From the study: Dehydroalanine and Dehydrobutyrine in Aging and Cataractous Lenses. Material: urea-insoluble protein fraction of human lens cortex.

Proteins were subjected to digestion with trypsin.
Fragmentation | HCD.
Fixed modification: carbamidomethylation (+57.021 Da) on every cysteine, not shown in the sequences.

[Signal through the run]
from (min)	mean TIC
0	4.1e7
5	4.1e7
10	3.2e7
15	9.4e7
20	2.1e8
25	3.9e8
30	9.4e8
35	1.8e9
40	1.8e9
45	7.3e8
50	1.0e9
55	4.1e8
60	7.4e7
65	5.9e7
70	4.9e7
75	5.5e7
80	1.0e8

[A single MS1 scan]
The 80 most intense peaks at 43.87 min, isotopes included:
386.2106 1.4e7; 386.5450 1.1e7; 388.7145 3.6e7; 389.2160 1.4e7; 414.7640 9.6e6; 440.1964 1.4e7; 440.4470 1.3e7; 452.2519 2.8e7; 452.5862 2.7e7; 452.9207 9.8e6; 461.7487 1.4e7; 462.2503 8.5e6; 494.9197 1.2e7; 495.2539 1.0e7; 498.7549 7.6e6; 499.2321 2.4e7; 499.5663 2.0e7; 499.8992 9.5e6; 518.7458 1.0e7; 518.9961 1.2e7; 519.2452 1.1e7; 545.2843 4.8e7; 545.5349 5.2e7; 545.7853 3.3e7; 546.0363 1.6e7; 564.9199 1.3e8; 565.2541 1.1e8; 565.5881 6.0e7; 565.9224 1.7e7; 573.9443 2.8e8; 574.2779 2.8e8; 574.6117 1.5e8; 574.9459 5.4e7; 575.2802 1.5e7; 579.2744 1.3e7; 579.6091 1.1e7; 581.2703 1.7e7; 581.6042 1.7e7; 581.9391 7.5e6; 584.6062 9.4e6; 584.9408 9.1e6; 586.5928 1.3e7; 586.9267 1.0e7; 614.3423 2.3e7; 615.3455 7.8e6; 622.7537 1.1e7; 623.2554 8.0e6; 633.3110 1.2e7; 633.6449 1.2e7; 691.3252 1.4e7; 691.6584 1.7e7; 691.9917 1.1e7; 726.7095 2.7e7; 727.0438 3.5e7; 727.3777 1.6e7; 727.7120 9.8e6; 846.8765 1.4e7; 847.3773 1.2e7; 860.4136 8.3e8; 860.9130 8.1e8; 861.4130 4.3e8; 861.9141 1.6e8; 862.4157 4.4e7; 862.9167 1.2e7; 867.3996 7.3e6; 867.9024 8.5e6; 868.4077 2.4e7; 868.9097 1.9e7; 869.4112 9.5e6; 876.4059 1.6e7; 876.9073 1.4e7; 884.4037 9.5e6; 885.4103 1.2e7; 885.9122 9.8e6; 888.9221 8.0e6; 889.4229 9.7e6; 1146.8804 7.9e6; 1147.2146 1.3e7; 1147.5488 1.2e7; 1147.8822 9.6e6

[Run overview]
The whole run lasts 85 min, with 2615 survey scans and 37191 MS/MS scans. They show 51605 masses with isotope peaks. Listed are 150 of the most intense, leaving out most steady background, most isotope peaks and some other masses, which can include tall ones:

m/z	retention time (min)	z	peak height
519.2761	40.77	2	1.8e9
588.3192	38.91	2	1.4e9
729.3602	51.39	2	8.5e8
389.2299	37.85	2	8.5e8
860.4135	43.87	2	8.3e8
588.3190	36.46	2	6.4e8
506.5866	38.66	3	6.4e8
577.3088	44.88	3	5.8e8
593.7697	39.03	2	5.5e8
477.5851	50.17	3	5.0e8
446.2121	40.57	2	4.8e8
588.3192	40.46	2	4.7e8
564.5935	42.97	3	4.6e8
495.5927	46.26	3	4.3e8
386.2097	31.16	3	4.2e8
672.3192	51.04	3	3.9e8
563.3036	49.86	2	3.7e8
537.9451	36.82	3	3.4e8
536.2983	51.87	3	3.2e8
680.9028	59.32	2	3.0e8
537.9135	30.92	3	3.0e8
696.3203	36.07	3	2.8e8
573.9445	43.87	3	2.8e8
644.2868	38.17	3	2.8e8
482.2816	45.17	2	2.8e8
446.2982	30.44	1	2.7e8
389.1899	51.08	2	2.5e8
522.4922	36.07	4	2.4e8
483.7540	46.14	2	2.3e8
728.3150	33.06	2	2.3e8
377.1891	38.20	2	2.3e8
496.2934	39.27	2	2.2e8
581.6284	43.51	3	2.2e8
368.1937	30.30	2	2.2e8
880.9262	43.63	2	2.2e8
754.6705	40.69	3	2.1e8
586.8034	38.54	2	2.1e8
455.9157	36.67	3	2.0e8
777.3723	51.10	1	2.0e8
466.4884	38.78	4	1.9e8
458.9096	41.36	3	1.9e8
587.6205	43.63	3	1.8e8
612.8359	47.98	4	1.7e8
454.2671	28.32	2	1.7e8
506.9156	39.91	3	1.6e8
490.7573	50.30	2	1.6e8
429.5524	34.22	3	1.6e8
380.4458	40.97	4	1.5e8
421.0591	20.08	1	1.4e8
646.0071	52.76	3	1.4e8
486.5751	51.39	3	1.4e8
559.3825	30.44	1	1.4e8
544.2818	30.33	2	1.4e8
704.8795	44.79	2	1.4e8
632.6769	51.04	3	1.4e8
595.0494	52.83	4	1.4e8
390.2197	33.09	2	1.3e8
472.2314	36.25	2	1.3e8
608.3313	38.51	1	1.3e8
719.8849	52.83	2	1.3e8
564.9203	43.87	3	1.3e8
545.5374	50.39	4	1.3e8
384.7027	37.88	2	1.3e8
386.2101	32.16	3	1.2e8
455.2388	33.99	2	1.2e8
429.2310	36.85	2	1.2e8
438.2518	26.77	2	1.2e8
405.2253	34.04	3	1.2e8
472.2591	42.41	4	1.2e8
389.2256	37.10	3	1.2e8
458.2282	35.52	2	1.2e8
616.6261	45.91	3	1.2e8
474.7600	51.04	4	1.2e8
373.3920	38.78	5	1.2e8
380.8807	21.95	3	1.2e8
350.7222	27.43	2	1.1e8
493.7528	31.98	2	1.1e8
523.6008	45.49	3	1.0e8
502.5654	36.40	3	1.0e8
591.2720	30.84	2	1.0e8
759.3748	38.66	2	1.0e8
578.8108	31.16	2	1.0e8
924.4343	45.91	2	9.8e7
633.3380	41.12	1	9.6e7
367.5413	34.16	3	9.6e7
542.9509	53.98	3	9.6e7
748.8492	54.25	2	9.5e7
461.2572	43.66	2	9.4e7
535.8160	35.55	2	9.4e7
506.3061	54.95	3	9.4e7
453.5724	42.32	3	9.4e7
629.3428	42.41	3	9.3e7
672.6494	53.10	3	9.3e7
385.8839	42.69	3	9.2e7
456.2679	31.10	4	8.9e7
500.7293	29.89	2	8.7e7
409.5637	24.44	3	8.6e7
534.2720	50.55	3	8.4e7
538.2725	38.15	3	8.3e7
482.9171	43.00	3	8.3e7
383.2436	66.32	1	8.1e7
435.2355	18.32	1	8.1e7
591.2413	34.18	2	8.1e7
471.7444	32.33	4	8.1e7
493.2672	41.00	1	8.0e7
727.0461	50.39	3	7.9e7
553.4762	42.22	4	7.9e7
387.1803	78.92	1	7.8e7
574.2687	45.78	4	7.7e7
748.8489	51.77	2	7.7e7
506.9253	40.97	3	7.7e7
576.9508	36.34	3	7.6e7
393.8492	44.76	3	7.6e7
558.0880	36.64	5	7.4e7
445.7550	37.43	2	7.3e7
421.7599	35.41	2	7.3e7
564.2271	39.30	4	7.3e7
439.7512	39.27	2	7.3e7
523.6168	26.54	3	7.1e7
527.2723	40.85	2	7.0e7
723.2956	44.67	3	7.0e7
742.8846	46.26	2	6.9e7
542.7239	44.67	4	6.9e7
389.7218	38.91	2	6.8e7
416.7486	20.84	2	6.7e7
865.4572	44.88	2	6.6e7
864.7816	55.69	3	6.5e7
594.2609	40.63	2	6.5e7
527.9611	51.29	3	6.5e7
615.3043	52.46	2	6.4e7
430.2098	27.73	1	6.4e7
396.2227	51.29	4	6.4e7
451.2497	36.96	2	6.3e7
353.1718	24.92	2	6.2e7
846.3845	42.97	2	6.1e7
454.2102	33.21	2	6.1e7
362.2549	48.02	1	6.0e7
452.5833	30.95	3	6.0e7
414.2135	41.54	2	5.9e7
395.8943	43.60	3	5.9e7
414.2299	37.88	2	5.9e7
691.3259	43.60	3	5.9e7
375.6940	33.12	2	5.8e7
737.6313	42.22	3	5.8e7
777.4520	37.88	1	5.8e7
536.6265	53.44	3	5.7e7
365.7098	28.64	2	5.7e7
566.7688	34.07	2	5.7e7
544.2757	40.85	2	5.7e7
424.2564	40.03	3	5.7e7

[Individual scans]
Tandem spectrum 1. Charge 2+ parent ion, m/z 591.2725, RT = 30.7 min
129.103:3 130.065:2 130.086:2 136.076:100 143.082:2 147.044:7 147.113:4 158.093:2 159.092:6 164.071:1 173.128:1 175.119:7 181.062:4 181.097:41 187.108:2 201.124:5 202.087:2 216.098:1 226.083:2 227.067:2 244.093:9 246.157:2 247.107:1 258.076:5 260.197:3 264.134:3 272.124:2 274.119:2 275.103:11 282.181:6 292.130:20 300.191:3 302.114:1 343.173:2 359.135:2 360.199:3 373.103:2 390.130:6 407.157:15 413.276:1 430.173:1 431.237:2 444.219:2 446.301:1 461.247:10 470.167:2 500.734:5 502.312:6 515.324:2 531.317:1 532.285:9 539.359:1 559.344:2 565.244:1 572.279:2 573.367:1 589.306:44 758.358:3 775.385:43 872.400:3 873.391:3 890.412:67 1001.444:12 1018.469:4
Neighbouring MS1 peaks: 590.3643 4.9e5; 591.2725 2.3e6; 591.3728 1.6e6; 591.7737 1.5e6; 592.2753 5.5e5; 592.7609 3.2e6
Matches:
1. YQDWGATNAR [99%]
Peak assignments:
136.08: Y immonium
890.41: y8
589.31: y6
775.39: y7
292.13: b2
407.16: b3
1001.44: y9-NH3
275.10: b2-NH3
461.25: y4
244.09: int. QD
532.29: y5
175.12: y1
159.09: W immonium
390.13: b3-NH3
500.73: y9-H2O^2
1018.47: y9
360.20: y3
873.39: y8-NH3
264.13: a2
872.40: y8-H2O
758.36: y7-NH3
246.16: y2
274.12: b2-H2O
343.17: y3-NH3
359.14: int. DWG
572.28: y6-NH3
444.22: y4-NH3
158.09: y1-NH3
302.11: int. DW
430.17: int. QDW
216.10: int. TN

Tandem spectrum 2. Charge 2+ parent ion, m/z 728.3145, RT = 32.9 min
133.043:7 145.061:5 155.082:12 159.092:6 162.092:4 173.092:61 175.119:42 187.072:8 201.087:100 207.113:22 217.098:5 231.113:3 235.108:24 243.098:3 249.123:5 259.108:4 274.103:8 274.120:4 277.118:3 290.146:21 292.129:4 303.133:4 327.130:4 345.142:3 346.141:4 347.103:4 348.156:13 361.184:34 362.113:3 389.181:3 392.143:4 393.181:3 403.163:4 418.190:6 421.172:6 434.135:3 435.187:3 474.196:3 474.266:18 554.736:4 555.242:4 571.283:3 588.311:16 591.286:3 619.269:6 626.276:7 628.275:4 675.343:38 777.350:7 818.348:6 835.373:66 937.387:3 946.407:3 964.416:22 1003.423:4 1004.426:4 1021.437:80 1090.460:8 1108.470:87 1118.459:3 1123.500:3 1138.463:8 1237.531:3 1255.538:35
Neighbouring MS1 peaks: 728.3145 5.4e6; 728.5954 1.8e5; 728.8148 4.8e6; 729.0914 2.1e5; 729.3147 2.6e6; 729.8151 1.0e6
Matches:
1. AEFSGECSNLADR [99%]
Peak assignments:
201.09: b2
1108.47: y10
1021.44: y9
835.37: y7
173.09: a2
175.12: y1
675.34: y6
1255.54: y11
361.18: y3
235.11: int. FS
207.11: int. FS-CO
964.42: y8
290.15: y2
474.27: y4
588.31: y5
348.16: b3
274.10: int. SGE
187.07: int. GE
1090.46: y10-H2O
133.04: C(cam) immonium
421.17: int. EFSG
418.19: y7^2
619.27: y11-H2O^2
818.35: y7-NH3
217.10: int. FS-H2O
249.12: int. EF-CO
145.06: int. SG
347.10: int. GEC
628.28: y11^2
259.11: int. EF-H2O
1004.43: y9-H2O isotope
292.13: int. FSG
555.24: y10^2 isotope
274.12: int. FSG-H2O
1003.42: y9-H2O
554.74: y10^2
277.12: int. EF
1237.53: y11-H2O
435.19: b4
571.28: y5-NH3
434.14: int. SGEC
946.41: y8-H2O
362.11: int. CSN
474.20: b5-H2O

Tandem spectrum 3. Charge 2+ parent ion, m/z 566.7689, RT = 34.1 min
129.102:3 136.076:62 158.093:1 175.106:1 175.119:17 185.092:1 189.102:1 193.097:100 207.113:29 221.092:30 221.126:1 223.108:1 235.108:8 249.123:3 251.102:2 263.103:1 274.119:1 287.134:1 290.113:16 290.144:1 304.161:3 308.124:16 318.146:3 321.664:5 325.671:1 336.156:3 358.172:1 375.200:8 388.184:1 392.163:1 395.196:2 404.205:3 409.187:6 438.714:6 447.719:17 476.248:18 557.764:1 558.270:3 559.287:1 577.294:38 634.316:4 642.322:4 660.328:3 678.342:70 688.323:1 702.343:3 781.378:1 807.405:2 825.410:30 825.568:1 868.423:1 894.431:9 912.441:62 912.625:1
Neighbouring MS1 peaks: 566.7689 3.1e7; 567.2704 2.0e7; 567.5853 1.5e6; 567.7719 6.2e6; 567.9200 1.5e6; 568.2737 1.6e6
Matches:
1. GYSFTTTAER [99%]
Peak assignments:
193.10: a2
678.34: y6
912.44: y8
136.08: Y immonium
577.29: y5
825.41: y7
221.09: b2
207.11: int. SF-CO
476.25: y4
175.12: y1
447.72: y8-H2O^2
308.12: b3
290.11: b3-H2O
894.43: y8-H2O
235.11: int. SF
375.20: y3
660.33: y6-H2O
304.16: y2
404.21: y7-H2O^2
318.15: int. SFT-H2O
336.16: int. SFT
249.12: int. FT
807.41: y7-H2O
251.10: int. YS
287.13: y2-NH3
557.76: prec-H2O^2
358.17: y3-NH3
158.09: y1-NH3
559.29: y5-H2O
223.11: int. YS-CO

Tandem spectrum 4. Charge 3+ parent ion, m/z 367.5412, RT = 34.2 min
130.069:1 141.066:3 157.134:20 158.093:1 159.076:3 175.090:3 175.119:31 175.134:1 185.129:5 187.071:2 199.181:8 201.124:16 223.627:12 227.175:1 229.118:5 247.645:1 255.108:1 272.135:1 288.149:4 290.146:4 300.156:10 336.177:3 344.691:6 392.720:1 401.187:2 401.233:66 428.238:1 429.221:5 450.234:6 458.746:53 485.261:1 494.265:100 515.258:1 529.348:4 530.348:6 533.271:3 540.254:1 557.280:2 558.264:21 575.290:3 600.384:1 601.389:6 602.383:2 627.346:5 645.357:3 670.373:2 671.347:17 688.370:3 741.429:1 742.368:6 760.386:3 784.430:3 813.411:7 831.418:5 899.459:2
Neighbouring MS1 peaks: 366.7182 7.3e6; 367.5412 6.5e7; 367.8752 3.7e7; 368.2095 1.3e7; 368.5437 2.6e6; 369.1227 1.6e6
Matches:
1. LADLIERDR [99%]
Peak assignments:
494.27: y8^2
401.23: y6^2
458.75: y7^2
175.12: y1
558.26: y4-NH3
157.13: a2
671.35: y5-NH3
201.12: int. DL-CO
223.63: y3^2
300.16: b3
199.18: int. LI-CO
450.23: y7-NH3^2
344.69: y5^2
229.12: int. DL
185.13: b2
429.22: y3-NH3
290.15: y2
288.15: y4^2
688.37: y5
575.29: y4
159.08: int. AD-CO
336.18: y5-NH3^2
784.43: y6-NH3
899.46: y7-NH3
187.07: int. AD
557.28: y4-H2O
392.72: y6-NH3^2
485.26: y8-H2O^2
158.09: y1-NH3
272.14: y2-H2O
428.24: y3-H2O
227.18: int. LI

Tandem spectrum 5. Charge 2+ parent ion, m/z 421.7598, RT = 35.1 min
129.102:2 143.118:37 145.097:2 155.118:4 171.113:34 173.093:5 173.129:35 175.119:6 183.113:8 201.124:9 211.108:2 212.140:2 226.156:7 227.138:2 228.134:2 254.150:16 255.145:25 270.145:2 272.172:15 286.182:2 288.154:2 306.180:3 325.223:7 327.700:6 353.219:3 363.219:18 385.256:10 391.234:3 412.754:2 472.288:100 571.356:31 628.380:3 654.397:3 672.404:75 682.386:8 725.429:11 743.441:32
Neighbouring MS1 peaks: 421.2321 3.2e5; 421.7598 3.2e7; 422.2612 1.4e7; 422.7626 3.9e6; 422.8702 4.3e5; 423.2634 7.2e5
Matches:
1. VATVSLPR [99%]
Peak assignments:
472.29: y4
672.40: y6
143.12: a2
173.13: int. TV-CO
171.11: b2
743.44: y7
255.15: y2-NH3
363.22: y7-H2O^2
254.15: b3-H2O
272.17: y2
725.43: y7-H2O
385.26: y3
201.12: int. TV
183.11: int. TV-H2O
327.70: y6-H2O^2
175.12: y1
173.09: int. AT
654.40: y6-H2O
353.22: b4-H2O
270.15: int. TVS-H2O
145.10: int. AT-CO
288.15: int. TVS
228.13: y4-NH3^2
412.75: prec-H2O^2
286.18: y5^2

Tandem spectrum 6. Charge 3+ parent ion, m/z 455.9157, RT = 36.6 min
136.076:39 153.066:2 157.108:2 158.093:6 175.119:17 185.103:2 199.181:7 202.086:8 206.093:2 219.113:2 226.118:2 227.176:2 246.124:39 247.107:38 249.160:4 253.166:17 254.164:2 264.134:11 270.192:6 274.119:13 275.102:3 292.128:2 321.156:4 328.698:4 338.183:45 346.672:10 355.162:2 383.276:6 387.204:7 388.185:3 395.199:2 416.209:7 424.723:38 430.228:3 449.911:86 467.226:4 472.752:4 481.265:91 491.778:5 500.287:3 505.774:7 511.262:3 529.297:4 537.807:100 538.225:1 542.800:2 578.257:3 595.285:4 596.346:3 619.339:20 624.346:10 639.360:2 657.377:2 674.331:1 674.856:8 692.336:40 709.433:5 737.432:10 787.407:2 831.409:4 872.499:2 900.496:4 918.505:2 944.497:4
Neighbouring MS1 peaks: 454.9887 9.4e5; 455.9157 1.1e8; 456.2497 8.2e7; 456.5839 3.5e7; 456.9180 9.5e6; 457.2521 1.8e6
Matches:
1. QYLLRPQEYR [99%]
Peak assignments:
537.81: y8^2
481.27: y7^2
449.91: prec-H2O^3
338.18: y2
692.34: y5
136.08: Y immonium
424.72: y6^2
619.34: y9^2
175.12: y1
274.12: b2-H2O
264.13: a2
346.67: y5^2
387.20: b3-H2O
199.18: int. LL-CO
505.77: b8-H2O^2
416.21: y6-NH3^2
270.19: int. LR
383.28: int. LLR
158.09: y1-NH3
595.29: y4
467.23: y3
529.30: y8-NH3^2
831.41: y6-NH3
328.70: b5-H2O^2
321.16: y2-NH3
472.75: y7-NH3^2
944.50: y7-NH3
388.19: b3-NH3
511.26: int. RPQE
578.26: y4-NH3
275.10: b2-NH3
500.29: b4-H2O
157.11: y1-H2O
226.12: int. PQ
227.18: int. LL
657.38: b5-NH3
292.13: b2
355.16: int. PQE
674.33: y5-H2O

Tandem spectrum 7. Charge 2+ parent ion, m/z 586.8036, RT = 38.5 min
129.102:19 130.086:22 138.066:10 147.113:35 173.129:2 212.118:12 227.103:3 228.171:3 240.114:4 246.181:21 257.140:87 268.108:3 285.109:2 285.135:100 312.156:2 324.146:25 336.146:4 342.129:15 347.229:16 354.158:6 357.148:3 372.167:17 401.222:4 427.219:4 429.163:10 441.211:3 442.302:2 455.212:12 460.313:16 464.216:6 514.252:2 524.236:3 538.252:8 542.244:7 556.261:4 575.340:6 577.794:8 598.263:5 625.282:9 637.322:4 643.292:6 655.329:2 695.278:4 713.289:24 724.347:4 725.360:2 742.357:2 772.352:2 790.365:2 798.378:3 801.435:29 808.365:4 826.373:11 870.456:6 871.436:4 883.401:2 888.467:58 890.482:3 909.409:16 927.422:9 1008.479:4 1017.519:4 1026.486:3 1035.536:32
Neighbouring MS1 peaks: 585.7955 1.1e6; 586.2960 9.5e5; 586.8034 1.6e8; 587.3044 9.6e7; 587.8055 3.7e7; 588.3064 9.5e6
Matches:
1. HFSPEDLTVK [99%]
Peak assignments:
285.14: b2
257.14: a2
888.47: y8
147.11: y1
1035.54: y9
801.44: y7
713.29: b6
130.09: y1-NH3
246.18: y2
129.10: y1-H2O
372.17: b3
347.23: y3
460.31: y4
909.41: b8-H2O
342.13: int. PED
455.21: b8-H2O^2
826.37: b7
429.16: int. SPED
927.42: b8
577.79: prec-H2O^2
575.34: y5
354.16: b3-H2O
870.46: y8-H2O
464.22: b8^2
598.26: b5
695.28: b6-H2O
556.26: int. PEDLT
1017.52: y9-H2O
808.37: b7-H2O
871.44: y8-NH3
401.22: y7^2
1008.48: b9-H2O
228.17: y2-H2O
357.15: b6^2
1026.49: b9
227.10: int. PE
798.38: a7
442.30: y4-H2O
655.33: int. PEDLTV

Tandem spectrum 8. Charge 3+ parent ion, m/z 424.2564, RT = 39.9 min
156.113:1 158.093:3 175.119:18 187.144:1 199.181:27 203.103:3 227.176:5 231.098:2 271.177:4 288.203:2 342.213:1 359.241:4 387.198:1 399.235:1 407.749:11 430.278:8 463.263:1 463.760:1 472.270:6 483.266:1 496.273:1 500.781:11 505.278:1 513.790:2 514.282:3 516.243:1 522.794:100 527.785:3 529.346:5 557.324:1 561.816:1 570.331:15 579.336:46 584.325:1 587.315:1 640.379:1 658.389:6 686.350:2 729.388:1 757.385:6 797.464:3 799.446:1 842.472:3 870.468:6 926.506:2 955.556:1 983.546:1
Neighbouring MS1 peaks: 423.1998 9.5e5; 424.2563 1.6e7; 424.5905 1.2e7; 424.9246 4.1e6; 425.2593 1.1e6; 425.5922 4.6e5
Matches:
1. LLTEREVAALR [99%]
Peak assignments:
522.79: y9^2
579.34: y10^2
199.18: a2
175.12: y1
570.33: y10-H2O^2
407.75: y7^2
430.28: y4
472.27: y8^2
658.39: y6
227.18: b2
529.35: y5
359.24: y3
271.18: y2-NH3
158.09: y1-NH3
514.28: y9-NH3^2
797.46: y7-NH3
203.10: int. TE-CO
513.79: y9-H2O^2
231.10: int. TE
288.20: y2
926.51: y8-NH3
399.24: y7-NH3^2
516.24: int. TERE
640.38: y6-H2O
387.20: int. TER
983.55: b9
342.21: y3-NH3
955.56: a9
463.76: y8-NH3^2
463.26: y8-H2O^2

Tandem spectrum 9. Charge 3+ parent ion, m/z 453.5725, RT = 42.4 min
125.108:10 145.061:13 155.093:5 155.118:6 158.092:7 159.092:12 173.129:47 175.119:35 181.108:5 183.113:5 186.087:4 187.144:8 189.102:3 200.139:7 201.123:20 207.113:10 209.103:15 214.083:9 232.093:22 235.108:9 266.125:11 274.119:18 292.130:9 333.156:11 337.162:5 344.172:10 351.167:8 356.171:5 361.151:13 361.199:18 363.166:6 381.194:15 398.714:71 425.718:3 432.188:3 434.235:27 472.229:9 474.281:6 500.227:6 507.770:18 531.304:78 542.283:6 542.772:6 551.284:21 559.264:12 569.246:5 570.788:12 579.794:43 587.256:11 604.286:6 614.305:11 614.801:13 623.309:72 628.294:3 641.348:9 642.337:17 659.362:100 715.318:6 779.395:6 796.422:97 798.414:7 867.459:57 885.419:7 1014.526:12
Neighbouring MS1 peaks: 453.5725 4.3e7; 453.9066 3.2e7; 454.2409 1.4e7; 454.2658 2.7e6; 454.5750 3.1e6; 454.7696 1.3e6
Matches:
1. LSGSFAHQGLWR [99%]
Peak assignments:
659.36: y5
796.42: y6
531.30: y4
623.31: y11^2
398.71: y6^2
867.46: y7
173.13: a2
579.79: y10^2
175.12: y1
434.24: y7^2
232.09: int. SGS
551.28: y9^2
201.12: b2
361.20: y2
274.12: int. GSF-H2O
507.77: y8^2
642.34: y5-NH3
209.10: int. AH
145.06: int. SG
614.80: y11-NH3^2
159.09: W immonium
1014.53: y8
570.79: y10-H2O^2
266.13: int. HQ
614.31: y11-H2O^2
344.17: y2-NH3
207.11: int. SF-CO
214.08: int. SGS-H2O
292.13: int. GSF
235.11: int. SF
158.09: y1-NH3
885.42: b9
542.77: y9-NH3^2
474.28: y3
779.40: y6-NH3
363.17: int. GSFA
542.28: y9-H2O^2
183.11: b2-H2O
337.16: int. AHQ
356.17: int. FAH
181.11: int. AH-CO
186.09: int. QG
425.72: y7-NH3^2

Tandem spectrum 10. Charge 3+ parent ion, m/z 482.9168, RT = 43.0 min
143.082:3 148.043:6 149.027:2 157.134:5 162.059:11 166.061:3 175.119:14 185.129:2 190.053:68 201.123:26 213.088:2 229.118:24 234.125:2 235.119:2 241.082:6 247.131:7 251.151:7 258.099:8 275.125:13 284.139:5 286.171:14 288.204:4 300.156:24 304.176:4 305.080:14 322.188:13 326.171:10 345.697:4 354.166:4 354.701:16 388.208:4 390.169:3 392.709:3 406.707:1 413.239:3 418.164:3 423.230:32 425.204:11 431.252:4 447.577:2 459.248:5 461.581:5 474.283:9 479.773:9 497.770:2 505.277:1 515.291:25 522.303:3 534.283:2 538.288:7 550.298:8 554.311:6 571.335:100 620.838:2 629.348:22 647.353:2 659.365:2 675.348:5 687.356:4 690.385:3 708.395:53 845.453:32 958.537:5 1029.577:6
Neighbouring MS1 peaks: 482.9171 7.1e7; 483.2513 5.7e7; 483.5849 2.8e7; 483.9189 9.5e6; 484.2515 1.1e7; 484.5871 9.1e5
Matches:
1. (ac)-M(ox)DIAIHHPWIR [99%]
Peak assignments:
571.34: y4
190.05: b1
708.40: y5
845.45: y6
423.23: y6^2
201.12: int. DI-CO
515.29: y8^2
229.12: int. DI
300.16: int. DIA
629.35: y10^2
354.70: y5^2
175.12: y1
305.08: b2
286.17: y4^2
322.19: int. AIH
275.13: int. HH
425.20: b4-CH4SO
162.06: a1
479.77: y7^2
474.28: y3
538.29: b5-CH4SO
251.15: int. IH
247.13: int. HH-CO
1029.58: y8
241.08: b2-CH4SO
554.31: y4-NH3
461.58: prec-CH4SO^3
675.35: b6-CH4SO
459.25: int. AIHH
958.54: y7
284.14: int. PW
157.13: int. IA-CO
354.17: b3-CH4SO
288.20: y2
388.21: int. IHH
413.24: int. DIAI
418.16: b3
390.17: a3
620.84: y10-NH3^2
185.13: int. IA
534.28: int. HPWI
235.12: int. HP

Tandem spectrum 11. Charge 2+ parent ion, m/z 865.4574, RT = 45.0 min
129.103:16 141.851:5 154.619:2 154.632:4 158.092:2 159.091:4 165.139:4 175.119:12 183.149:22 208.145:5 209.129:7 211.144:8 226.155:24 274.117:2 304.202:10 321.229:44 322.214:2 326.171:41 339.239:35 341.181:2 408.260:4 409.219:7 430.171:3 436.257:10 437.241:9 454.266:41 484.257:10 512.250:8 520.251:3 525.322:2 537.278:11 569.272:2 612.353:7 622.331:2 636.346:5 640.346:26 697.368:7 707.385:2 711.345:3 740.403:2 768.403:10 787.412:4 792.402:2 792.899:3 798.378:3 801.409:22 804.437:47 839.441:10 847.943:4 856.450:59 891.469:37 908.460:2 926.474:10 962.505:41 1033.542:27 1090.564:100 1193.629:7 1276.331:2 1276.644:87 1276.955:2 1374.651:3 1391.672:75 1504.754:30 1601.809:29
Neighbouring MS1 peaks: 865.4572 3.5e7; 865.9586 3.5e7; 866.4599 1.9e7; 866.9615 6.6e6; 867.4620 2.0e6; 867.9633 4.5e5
Matches:
1. KPIDWGAASPAVQSFR [99%]
Peak assignments:
1090.56: y11
1276.64: y12
1391.67: y13
856.45: prec-H2O^2
804.44: y7
321.23: b3-H2O
962.51: y9
326.17: int. PID
454.27: b4
891.47: y8
339.24: b3
1504.75: y14
1601.81: y15
1033.54: y10
640.35: b5
226.16: b2
801.41: y15^2
183.15: int. PI-CO
175.12: y1
537.28: y4
839.44: b8
436.26: b4-H2O
926.47: b9
768.40: b7
437.24: b4-NH3
512.25: int. PIDW
211.14: int. PI
209.13: b2-NH3
697.37: b6
612.35: a5
1193.63: b12
409.22: y3
636.35: y5
208.15: b2-H2O
159.09: W immonium
787.41: y7-NH3
520.25: y4-NH3
430.17: int. DWGA
1374.65: y13-NH3
792.90: y15-NH3^2
792.40: y15-H2O^2
707.39: y6
622.33: b5-H2O
569.27: int. PIDWG
908.46: b9-H2O
158.09: y1-NH3
322.21: b3-NH3

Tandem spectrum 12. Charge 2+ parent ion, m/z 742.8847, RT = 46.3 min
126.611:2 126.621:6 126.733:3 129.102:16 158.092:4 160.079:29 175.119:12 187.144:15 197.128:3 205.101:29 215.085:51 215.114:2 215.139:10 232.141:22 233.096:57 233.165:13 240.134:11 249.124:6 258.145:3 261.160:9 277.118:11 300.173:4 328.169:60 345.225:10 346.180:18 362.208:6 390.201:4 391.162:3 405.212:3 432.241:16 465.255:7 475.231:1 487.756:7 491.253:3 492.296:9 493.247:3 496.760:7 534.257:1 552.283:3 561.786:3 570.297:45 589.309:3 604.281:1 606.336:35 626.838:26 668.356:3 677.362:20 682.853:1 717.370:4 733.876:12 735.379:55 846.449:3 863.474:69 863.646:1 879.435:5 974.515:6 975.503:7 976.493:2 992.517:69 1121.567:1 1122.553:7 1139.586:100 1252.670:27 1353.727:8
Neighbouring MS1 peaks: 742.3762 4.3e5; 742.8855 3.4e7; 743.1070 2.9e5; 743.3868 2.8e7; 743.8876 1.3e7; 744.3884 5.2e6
Matches:
1. MTIFEKENFIGR [99%]
Peak assignments:
1139.59: y9
863.47: y7
992.52: y8
328.17: b3-H2O
233.10: b2
735.38: y6
215.09: b2-H2O
570.30: y9^2
606.34: y5
205.10: a2
1252.67: y10
626.84: y10^2
232.14: y2
677.36: y11^2
346.18: b3
432.24: y7^2
187.14: int. TI-CO
233.17: int. IF-CO
175.12: y1
733.88: prec-H2O^2
240.13: int. EK-H2O
277.12: int. FE
345.23: y3
215.14: int. TI
261.16: int. IF
492.30: y4
1353.73: y11
1122.55: y9-NH3
487.76: y8-H2O^2
496.76: y8^2
465.26: a4
249.12: int. FE-CO
362.21: int. TIF
879.44: b7
158.09: y1-NH3
717.37: y6-H2O
390.20: int. IFE
391.16: int. ENF
846.45: y7-NH3
493.25: b4
405.21: int. FEK
561.79: y9-NH3^2
589.31: y5-NH3
258.15: int. EK
491.25: int. TIFE
197.13: int. TI-H2O
668.36: y11-H2O^2
215.11: y2-NH3
604.28: b5-H2O
1121.57: y9-H2O
534.26: int. FEKE

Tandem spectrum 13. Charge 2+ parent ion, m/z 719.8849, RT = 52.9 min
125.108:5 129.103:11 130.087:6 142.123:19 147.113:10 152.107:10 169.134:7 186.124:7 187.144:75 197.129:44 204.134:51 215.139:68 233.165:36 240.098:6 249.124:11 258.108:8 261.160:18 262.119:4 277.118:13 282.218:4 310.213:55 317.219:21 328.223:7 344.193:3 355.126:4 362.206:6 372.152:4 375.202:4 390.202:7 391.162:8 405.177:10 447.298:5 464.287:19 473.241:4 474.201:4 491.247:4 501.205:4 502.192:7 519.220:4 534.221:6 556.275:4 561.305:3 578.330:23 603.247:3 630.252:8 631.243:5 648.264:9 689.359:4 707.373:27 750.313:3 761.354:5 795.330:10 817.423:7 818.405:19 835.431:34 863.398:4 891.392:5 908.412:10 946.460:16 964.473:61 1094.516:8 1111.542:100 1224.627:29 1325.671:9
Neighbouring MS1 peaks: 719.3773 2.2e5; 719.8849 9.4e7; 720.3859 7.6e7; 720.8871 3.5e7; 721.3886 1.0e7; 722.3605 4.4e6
Matches:
1. LTIFEQENFLGK [99%]
Peak assignments:
1111.54: y9
187.14: a2
215.14: b2
964.47: y8
310.21: b3-H2O
204.13: y2
197.13: b2-H2O
233.17: int. IF-CO
835.43: y7
1224.63: y10
707.37: y6
578.33: y5
317.22: y3
464.29: y4
818.41: y7-NH3
261.16: int. IF
946.46: y8-H2O
277.12: int. FE
129.10: y1-H2O
249.12: int. FE-CO
405.18: int. FEQ
147.11: y1
1325.67: y11
1094.52: y9-NH3
258.11: int. EQ
391.16: int. ENF
328.22: b3
817.42: y7-H2O
186.12: y2-H2O
390.20: int. IFE
362.21: int. TIF
240.10: int. EQ-H2O
534.22: int. FEQE
130.09: y1-NH3
519.22: int. QENF
689.36: y6-H2O
372.15: int. QEN
491.25: int. TIFE
375.20: int. NFL
556.28: y9^2
262.12: int. NF
561.31: y5-NH3

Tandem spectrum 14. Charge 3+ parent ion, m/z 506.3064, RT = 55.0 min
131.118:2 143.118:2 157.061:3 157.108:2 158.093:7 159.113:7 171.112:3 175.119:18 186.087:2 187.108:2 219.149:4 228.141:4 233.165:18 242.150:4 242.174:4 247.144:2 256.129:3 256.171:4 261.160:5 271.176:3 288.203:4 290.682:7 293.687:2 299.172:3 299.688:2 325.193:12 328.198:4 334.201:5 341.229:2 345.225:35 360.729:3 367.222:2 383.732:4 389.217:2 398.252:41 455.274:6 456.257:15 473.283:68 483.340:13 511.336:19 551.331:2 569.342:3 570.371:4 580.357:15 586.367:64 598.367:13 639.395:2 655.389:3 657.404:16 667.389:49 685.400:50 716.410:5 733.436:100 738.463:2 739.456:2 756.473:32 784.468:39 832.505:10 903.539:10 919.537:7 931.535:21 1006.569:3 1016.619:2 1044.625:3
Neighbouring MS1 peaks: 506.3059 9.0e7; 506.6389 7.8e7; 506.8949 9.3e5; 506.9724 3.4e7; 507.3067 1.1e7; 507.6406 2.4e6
Matches:
1. RALGISSVFLQGLR [99%]
Peak assignments:
733.44: y6
473.28: y4
586.37: y5
685.40: b7
667.39: b7-H2O
398.25: b4
784.47: b8
345.23: y3
756.47: a8
931.54: b9
511.34: b5
175.12: y1
233.17: int. FL-CO
657.40: a7
456.26: y4-NH3
580.36: b6-H2O
483.34: a5
598.37: b6
903.54: a9
832.51: y7
919.54: y8
159.11: int. SV-CO
290.68: b6-H2O^2
158.09: y1-NH3
455.27: y4-H2O
261.16: int. FL
716.41: y6-NH3
334.20: b7-H2O^2
242.15: int. LQ
328.20: y3-NH3
383.73: b8-H2O^2
570.37: a6
219.15: int. VF-CO
256.17: b5^2
288.20: y2
299.17: int. LQG
569.34: y5-NH3
271.18: y2-NH3
1044.63: b10
171.11: int. LG
1006.57: y9
293.69: y5^2
367.22: y6^2
341.23: b3
143.12: int. LG-CO
247.14: int. VF
299.69: b6^2
157.11: y1-H2O
187.11: int. SV
389.22: int. FLQ
1016.62: a10
186.09: int. QG

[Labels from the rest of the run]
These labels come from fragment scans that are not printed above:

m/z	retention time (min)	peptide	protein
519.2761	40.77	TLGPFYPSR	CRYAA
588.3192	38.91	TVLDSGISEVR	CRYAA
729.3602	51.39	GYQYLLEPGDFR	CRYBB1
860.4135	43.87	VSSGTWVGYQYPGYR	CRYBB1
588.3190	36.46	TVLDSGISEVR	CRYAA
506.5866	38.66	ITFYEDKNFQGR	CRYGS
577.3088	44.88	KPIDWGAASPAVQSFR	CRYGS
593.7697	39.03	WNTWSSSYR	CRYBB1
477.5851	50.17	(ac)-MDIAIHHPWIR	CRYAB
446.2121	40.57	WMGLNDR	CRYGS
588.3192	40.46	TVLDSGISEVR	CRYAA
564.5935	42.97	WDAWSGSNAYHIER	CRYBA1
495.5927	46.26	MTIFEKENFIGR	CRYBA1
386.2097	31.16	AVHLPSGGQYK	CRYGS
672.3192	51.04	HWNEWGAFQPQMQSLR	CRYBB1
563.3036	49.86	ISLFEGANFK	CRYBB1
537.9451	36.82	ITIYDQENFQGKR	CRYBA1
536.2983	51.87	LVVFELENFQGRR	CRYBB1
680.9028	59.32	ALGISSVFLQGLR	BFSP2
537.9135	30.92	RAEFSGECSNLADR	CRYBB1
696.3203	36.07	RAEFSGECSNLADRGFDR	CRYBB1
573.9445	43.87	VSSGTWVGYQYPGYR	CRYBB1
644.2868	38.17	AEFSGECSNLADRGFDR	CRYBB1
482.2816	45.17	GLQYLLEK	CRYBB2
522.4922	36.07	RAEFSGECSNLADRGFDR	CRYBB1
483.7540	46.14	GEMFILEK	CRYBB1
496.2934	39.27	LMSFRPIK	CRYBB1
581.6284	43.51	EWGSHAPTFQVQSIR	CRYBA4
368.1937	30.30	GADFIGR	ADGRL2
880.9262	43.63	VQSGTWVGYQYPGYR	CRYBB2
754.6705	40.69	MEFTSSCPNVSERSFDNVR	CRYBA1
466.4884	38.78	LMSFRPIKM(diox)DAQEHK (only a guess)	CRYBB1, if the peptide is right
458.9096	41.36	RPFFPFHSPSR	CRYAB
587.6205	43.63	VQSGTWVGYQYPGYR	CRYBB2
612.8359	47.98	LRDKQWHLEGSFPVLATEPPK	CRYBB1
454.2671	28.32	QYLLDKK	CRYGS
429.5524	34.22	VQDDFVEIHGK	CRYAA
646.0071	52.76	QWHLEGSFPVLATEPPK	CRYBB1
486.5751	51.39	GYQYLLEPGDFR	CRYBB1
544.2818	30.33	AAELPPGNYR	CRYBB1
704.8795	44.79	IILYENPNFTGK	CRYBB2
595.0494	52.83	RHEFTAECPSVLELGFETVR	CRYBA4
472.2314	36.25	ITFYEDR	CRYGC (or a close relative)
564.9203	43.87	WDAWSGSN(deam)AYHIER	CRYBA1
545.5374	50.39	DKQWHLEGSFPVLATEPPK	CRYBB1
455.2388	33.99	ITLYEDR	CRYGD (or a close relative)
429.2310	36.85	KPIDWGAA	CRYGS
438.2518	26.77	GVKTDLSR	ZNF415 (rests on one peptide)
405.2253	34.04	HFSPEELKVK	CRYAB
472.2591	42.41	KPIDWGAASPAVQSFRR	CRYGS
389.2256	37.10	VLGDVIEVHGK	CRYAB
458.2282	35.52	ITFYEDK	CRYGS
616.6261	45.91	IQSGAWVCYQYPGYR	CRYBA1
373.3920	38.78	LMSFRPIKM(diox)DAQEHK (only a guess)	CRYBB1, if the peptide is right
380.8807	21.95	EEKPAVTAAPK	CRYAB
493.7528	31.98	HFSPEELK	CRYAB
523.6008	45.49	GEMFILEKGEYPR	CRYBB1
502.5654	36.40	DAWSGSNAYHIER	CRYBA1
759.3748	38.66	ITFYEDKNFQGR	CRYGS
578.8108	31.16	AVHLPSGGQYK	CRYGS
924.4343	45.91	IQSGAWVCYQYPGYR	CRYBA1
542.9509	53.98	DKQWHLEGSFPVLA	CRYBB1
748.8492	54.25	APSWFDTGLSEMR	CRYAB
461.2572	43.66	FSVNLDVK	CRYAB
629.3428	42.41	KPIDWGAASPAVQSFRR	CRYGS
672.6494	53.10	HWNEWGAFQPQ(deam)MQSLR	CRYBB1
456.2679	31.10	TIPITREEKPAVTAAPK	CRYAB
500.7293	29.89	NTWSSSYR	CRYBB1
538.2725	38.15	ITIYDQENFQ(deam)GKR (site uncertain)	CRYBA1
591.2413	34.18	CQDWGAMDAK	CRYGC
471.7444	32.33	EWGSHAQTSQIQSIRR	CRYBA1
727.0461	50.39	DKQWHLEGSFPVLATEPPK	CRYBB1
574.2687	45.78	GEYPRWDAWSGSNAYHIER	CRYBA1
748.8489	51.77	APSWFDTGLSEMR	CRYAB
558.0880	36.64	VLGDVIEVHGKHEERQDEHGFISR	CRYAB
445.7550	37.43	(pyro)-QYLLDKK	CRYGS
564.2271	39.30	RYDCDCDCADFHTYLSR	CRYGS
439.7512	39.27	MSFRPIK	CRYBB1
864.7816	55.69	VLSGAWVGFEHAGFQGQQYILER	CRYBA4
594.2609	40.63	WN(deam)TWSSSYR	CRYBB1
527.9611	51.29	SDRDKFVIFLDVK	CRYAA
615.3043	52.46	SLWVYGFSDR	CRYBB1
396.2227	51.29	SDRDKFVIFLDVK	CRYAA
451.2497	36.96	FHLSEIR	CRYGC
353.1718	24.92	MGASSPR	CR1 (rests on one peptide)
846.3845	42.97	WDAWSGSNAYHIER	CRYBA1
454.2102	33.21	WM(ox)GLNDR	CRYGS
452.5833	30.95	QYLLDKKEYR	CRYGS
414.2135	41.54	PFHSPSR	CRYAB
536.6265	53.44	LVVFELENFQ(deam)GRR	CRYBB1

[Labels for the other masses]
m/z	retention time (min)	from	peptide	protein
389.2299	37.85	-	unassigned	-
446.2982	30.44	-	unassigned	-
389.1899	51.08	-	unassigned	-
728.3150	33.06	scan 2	AEFSGECSNLADR	CRYBB1
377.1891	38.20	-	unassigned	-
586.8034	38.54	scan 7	HFSPEDLTVK	CRYAA
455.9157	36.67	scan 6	QYLLRPQEYR	CRYGC
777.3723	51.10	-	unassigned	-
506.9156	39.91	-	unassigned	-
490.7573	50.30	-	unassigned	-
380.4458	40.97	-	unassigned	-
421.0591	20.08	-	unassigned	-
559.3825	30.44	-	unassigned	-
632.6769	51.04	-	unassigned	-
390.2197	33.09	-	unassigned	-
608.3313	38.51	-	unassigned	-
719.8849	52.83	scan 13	LTIFEQENFLGK	CRYBA4
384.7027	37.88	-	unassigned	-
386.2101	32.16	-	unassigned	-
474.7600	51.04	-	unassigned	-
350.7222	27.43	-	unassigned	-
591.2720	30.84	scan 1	YQDWGATNAR	CRYGD
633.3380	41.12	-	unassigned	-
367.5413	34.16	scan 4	LADLIERDR	ALDH1A1 (or a close relative)
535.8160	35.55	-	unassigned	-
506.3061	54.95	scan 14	RALGISSVFLQGLR	BFSP2
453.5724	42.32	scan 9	LSGSFAHQGLWR	LIM2
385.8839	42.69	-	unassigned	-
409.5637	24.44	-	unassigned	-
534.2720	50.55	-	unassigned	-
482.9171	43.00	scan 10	(ac)-M(ox)DIAIHHPWIR	CRYAB
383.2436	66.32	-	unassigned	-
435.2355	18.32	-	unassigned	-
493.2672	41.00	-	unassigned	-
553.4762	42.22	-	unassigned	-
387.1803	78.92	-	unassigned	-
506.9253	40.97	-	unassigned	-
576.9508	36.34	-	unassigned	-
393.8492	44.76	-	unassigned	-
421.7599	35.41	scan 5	VATVSLPR	Trypsin (P00761) of Sus scrofa, a contaminant
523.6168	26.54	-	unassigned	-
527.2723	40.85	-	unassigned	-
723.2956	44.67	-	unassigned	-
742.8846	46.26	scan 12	MTIFEKENFIGR	CRYBA1
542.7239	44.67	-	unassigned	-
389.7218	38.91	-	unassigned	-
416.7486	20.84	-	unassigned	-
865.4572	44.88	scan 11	KPIDWGAASPAVQSFR	CRYGS
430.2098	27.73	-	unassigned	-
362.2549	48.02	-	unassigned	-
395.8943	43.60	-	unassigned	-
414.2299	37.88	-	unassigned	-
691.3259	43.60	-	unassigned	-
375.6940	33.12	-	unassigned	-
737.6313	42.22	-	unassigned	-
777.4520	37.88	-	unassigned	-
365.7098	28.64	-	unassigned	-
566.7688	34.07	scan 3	GYSFTTTAER	ACTG1 (or a close relative)
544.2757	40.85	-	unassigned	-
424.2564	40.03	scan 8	LLTEREVAALR	BFSP1

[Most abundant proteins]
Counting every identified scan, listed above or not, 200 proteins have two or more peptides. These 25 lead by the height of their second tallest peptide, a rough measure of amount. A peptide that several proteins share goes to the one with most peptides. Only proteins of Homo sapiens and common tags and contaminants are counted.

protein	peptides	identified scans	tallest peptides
Alpha-crystallin A chain (CRYAA, P02489)	87	689	1.8e9 1.4e9 3.0e8
Beta-crystallin B1 (CRYBB1, P53674)	110	950	9.8e8 8.5e8 8.3e8
Gamma-crystallin S (CRYGS, P22914)	63	426	6.4e8 5.8e8 4.8e8
Beta-crystallin A3 (CRYBA1, P05813)	59	394	6.1e8 5.0e8 4.6e8
Beta-crystallin B2 (CRYBB2, P43320)	45	242	2.8e8 2.2e8 1.4e8
Alpha-crystallin B chain (CRYAB, P02511)	92	662	5.0e8 1.9e8 1.2e8
Beta-crystallin A4 (CRYBA4, P53673)	41	211	2.2e8 1.4e8 1.3e8
Gamma-crystallin C (CRYGC, P07315)	40	208	2.0e8 1.3e8 8.1e7
Gamma-crystallin D (CRYGD, P07320)	30	140	1.2e8 1.0e8 5.4e7
Phakinin (BFSP2, Q13515)	55	179	3.0e8 9.4e7 3.8e7
Filensin (BFSP1, Q12934)	68	233	5.7e7 5.5e7 5.4e7
Aldehyde dehydrogenase 1A1 (ALDH1A1, P00352)	39	142	9.6e7 5.0e7 3.1e7
Actin, cytoplasmic 2 (ACTG1, P63261) (or a close relative)	25	70	5.7e7 4.1e7 1.8e7
Lens fiber major intrinsic protein (MIP, P30301)	21	68	5.0e7 4.0e7 3.5e7
Carbonyl reductase [NADPH] 1 (CBR1, P16152)	21	52	6.2e7 3.8e7 2.0e7
Gap junction alpha-3 protein (GJA3, Q9Y6H8)	15	46	3.7e7 3.4e7 2.2e7
Lactase-like protein (LCTL, Q6UWM7)	22	52	3.9e7 2.0e7 1.6e7
Keratin, type II cytoskeletal 1 (KRT1, P04264), a common contaminant	43	82	2.3e7 1.8e7 1.8e7
Phosphoglycerate kinase 1 (PGK1, P00558)	22	39	2.4e7 1.8e7 1.5e7
Gamma-crystallin B (CRYGB, P07316)	9	18	2.4e7 1.8e7 1.1e7
Glutathione synthetase (GSS, P48637)	32	57	1.8e7 1.6e7 1.0e7
Lens fiber membrane intrinsic protein (LIM2, P55344)	9	28	9.4e7 1.6e7 2.3e6
Lengsin (LGSN, Q5TDP6)	10	21	1.4e7 1.2e7 9.1e6
Keratin, type I cytoskeletal 9 (KRT9, P35527), a common contaminant	29	51	1.6e7 1.1e7 1.1e7
Fructose-bisphosphate aldolase A (ALDOA, P04075)	21	37	2.7e7 1.1e7 9.8e6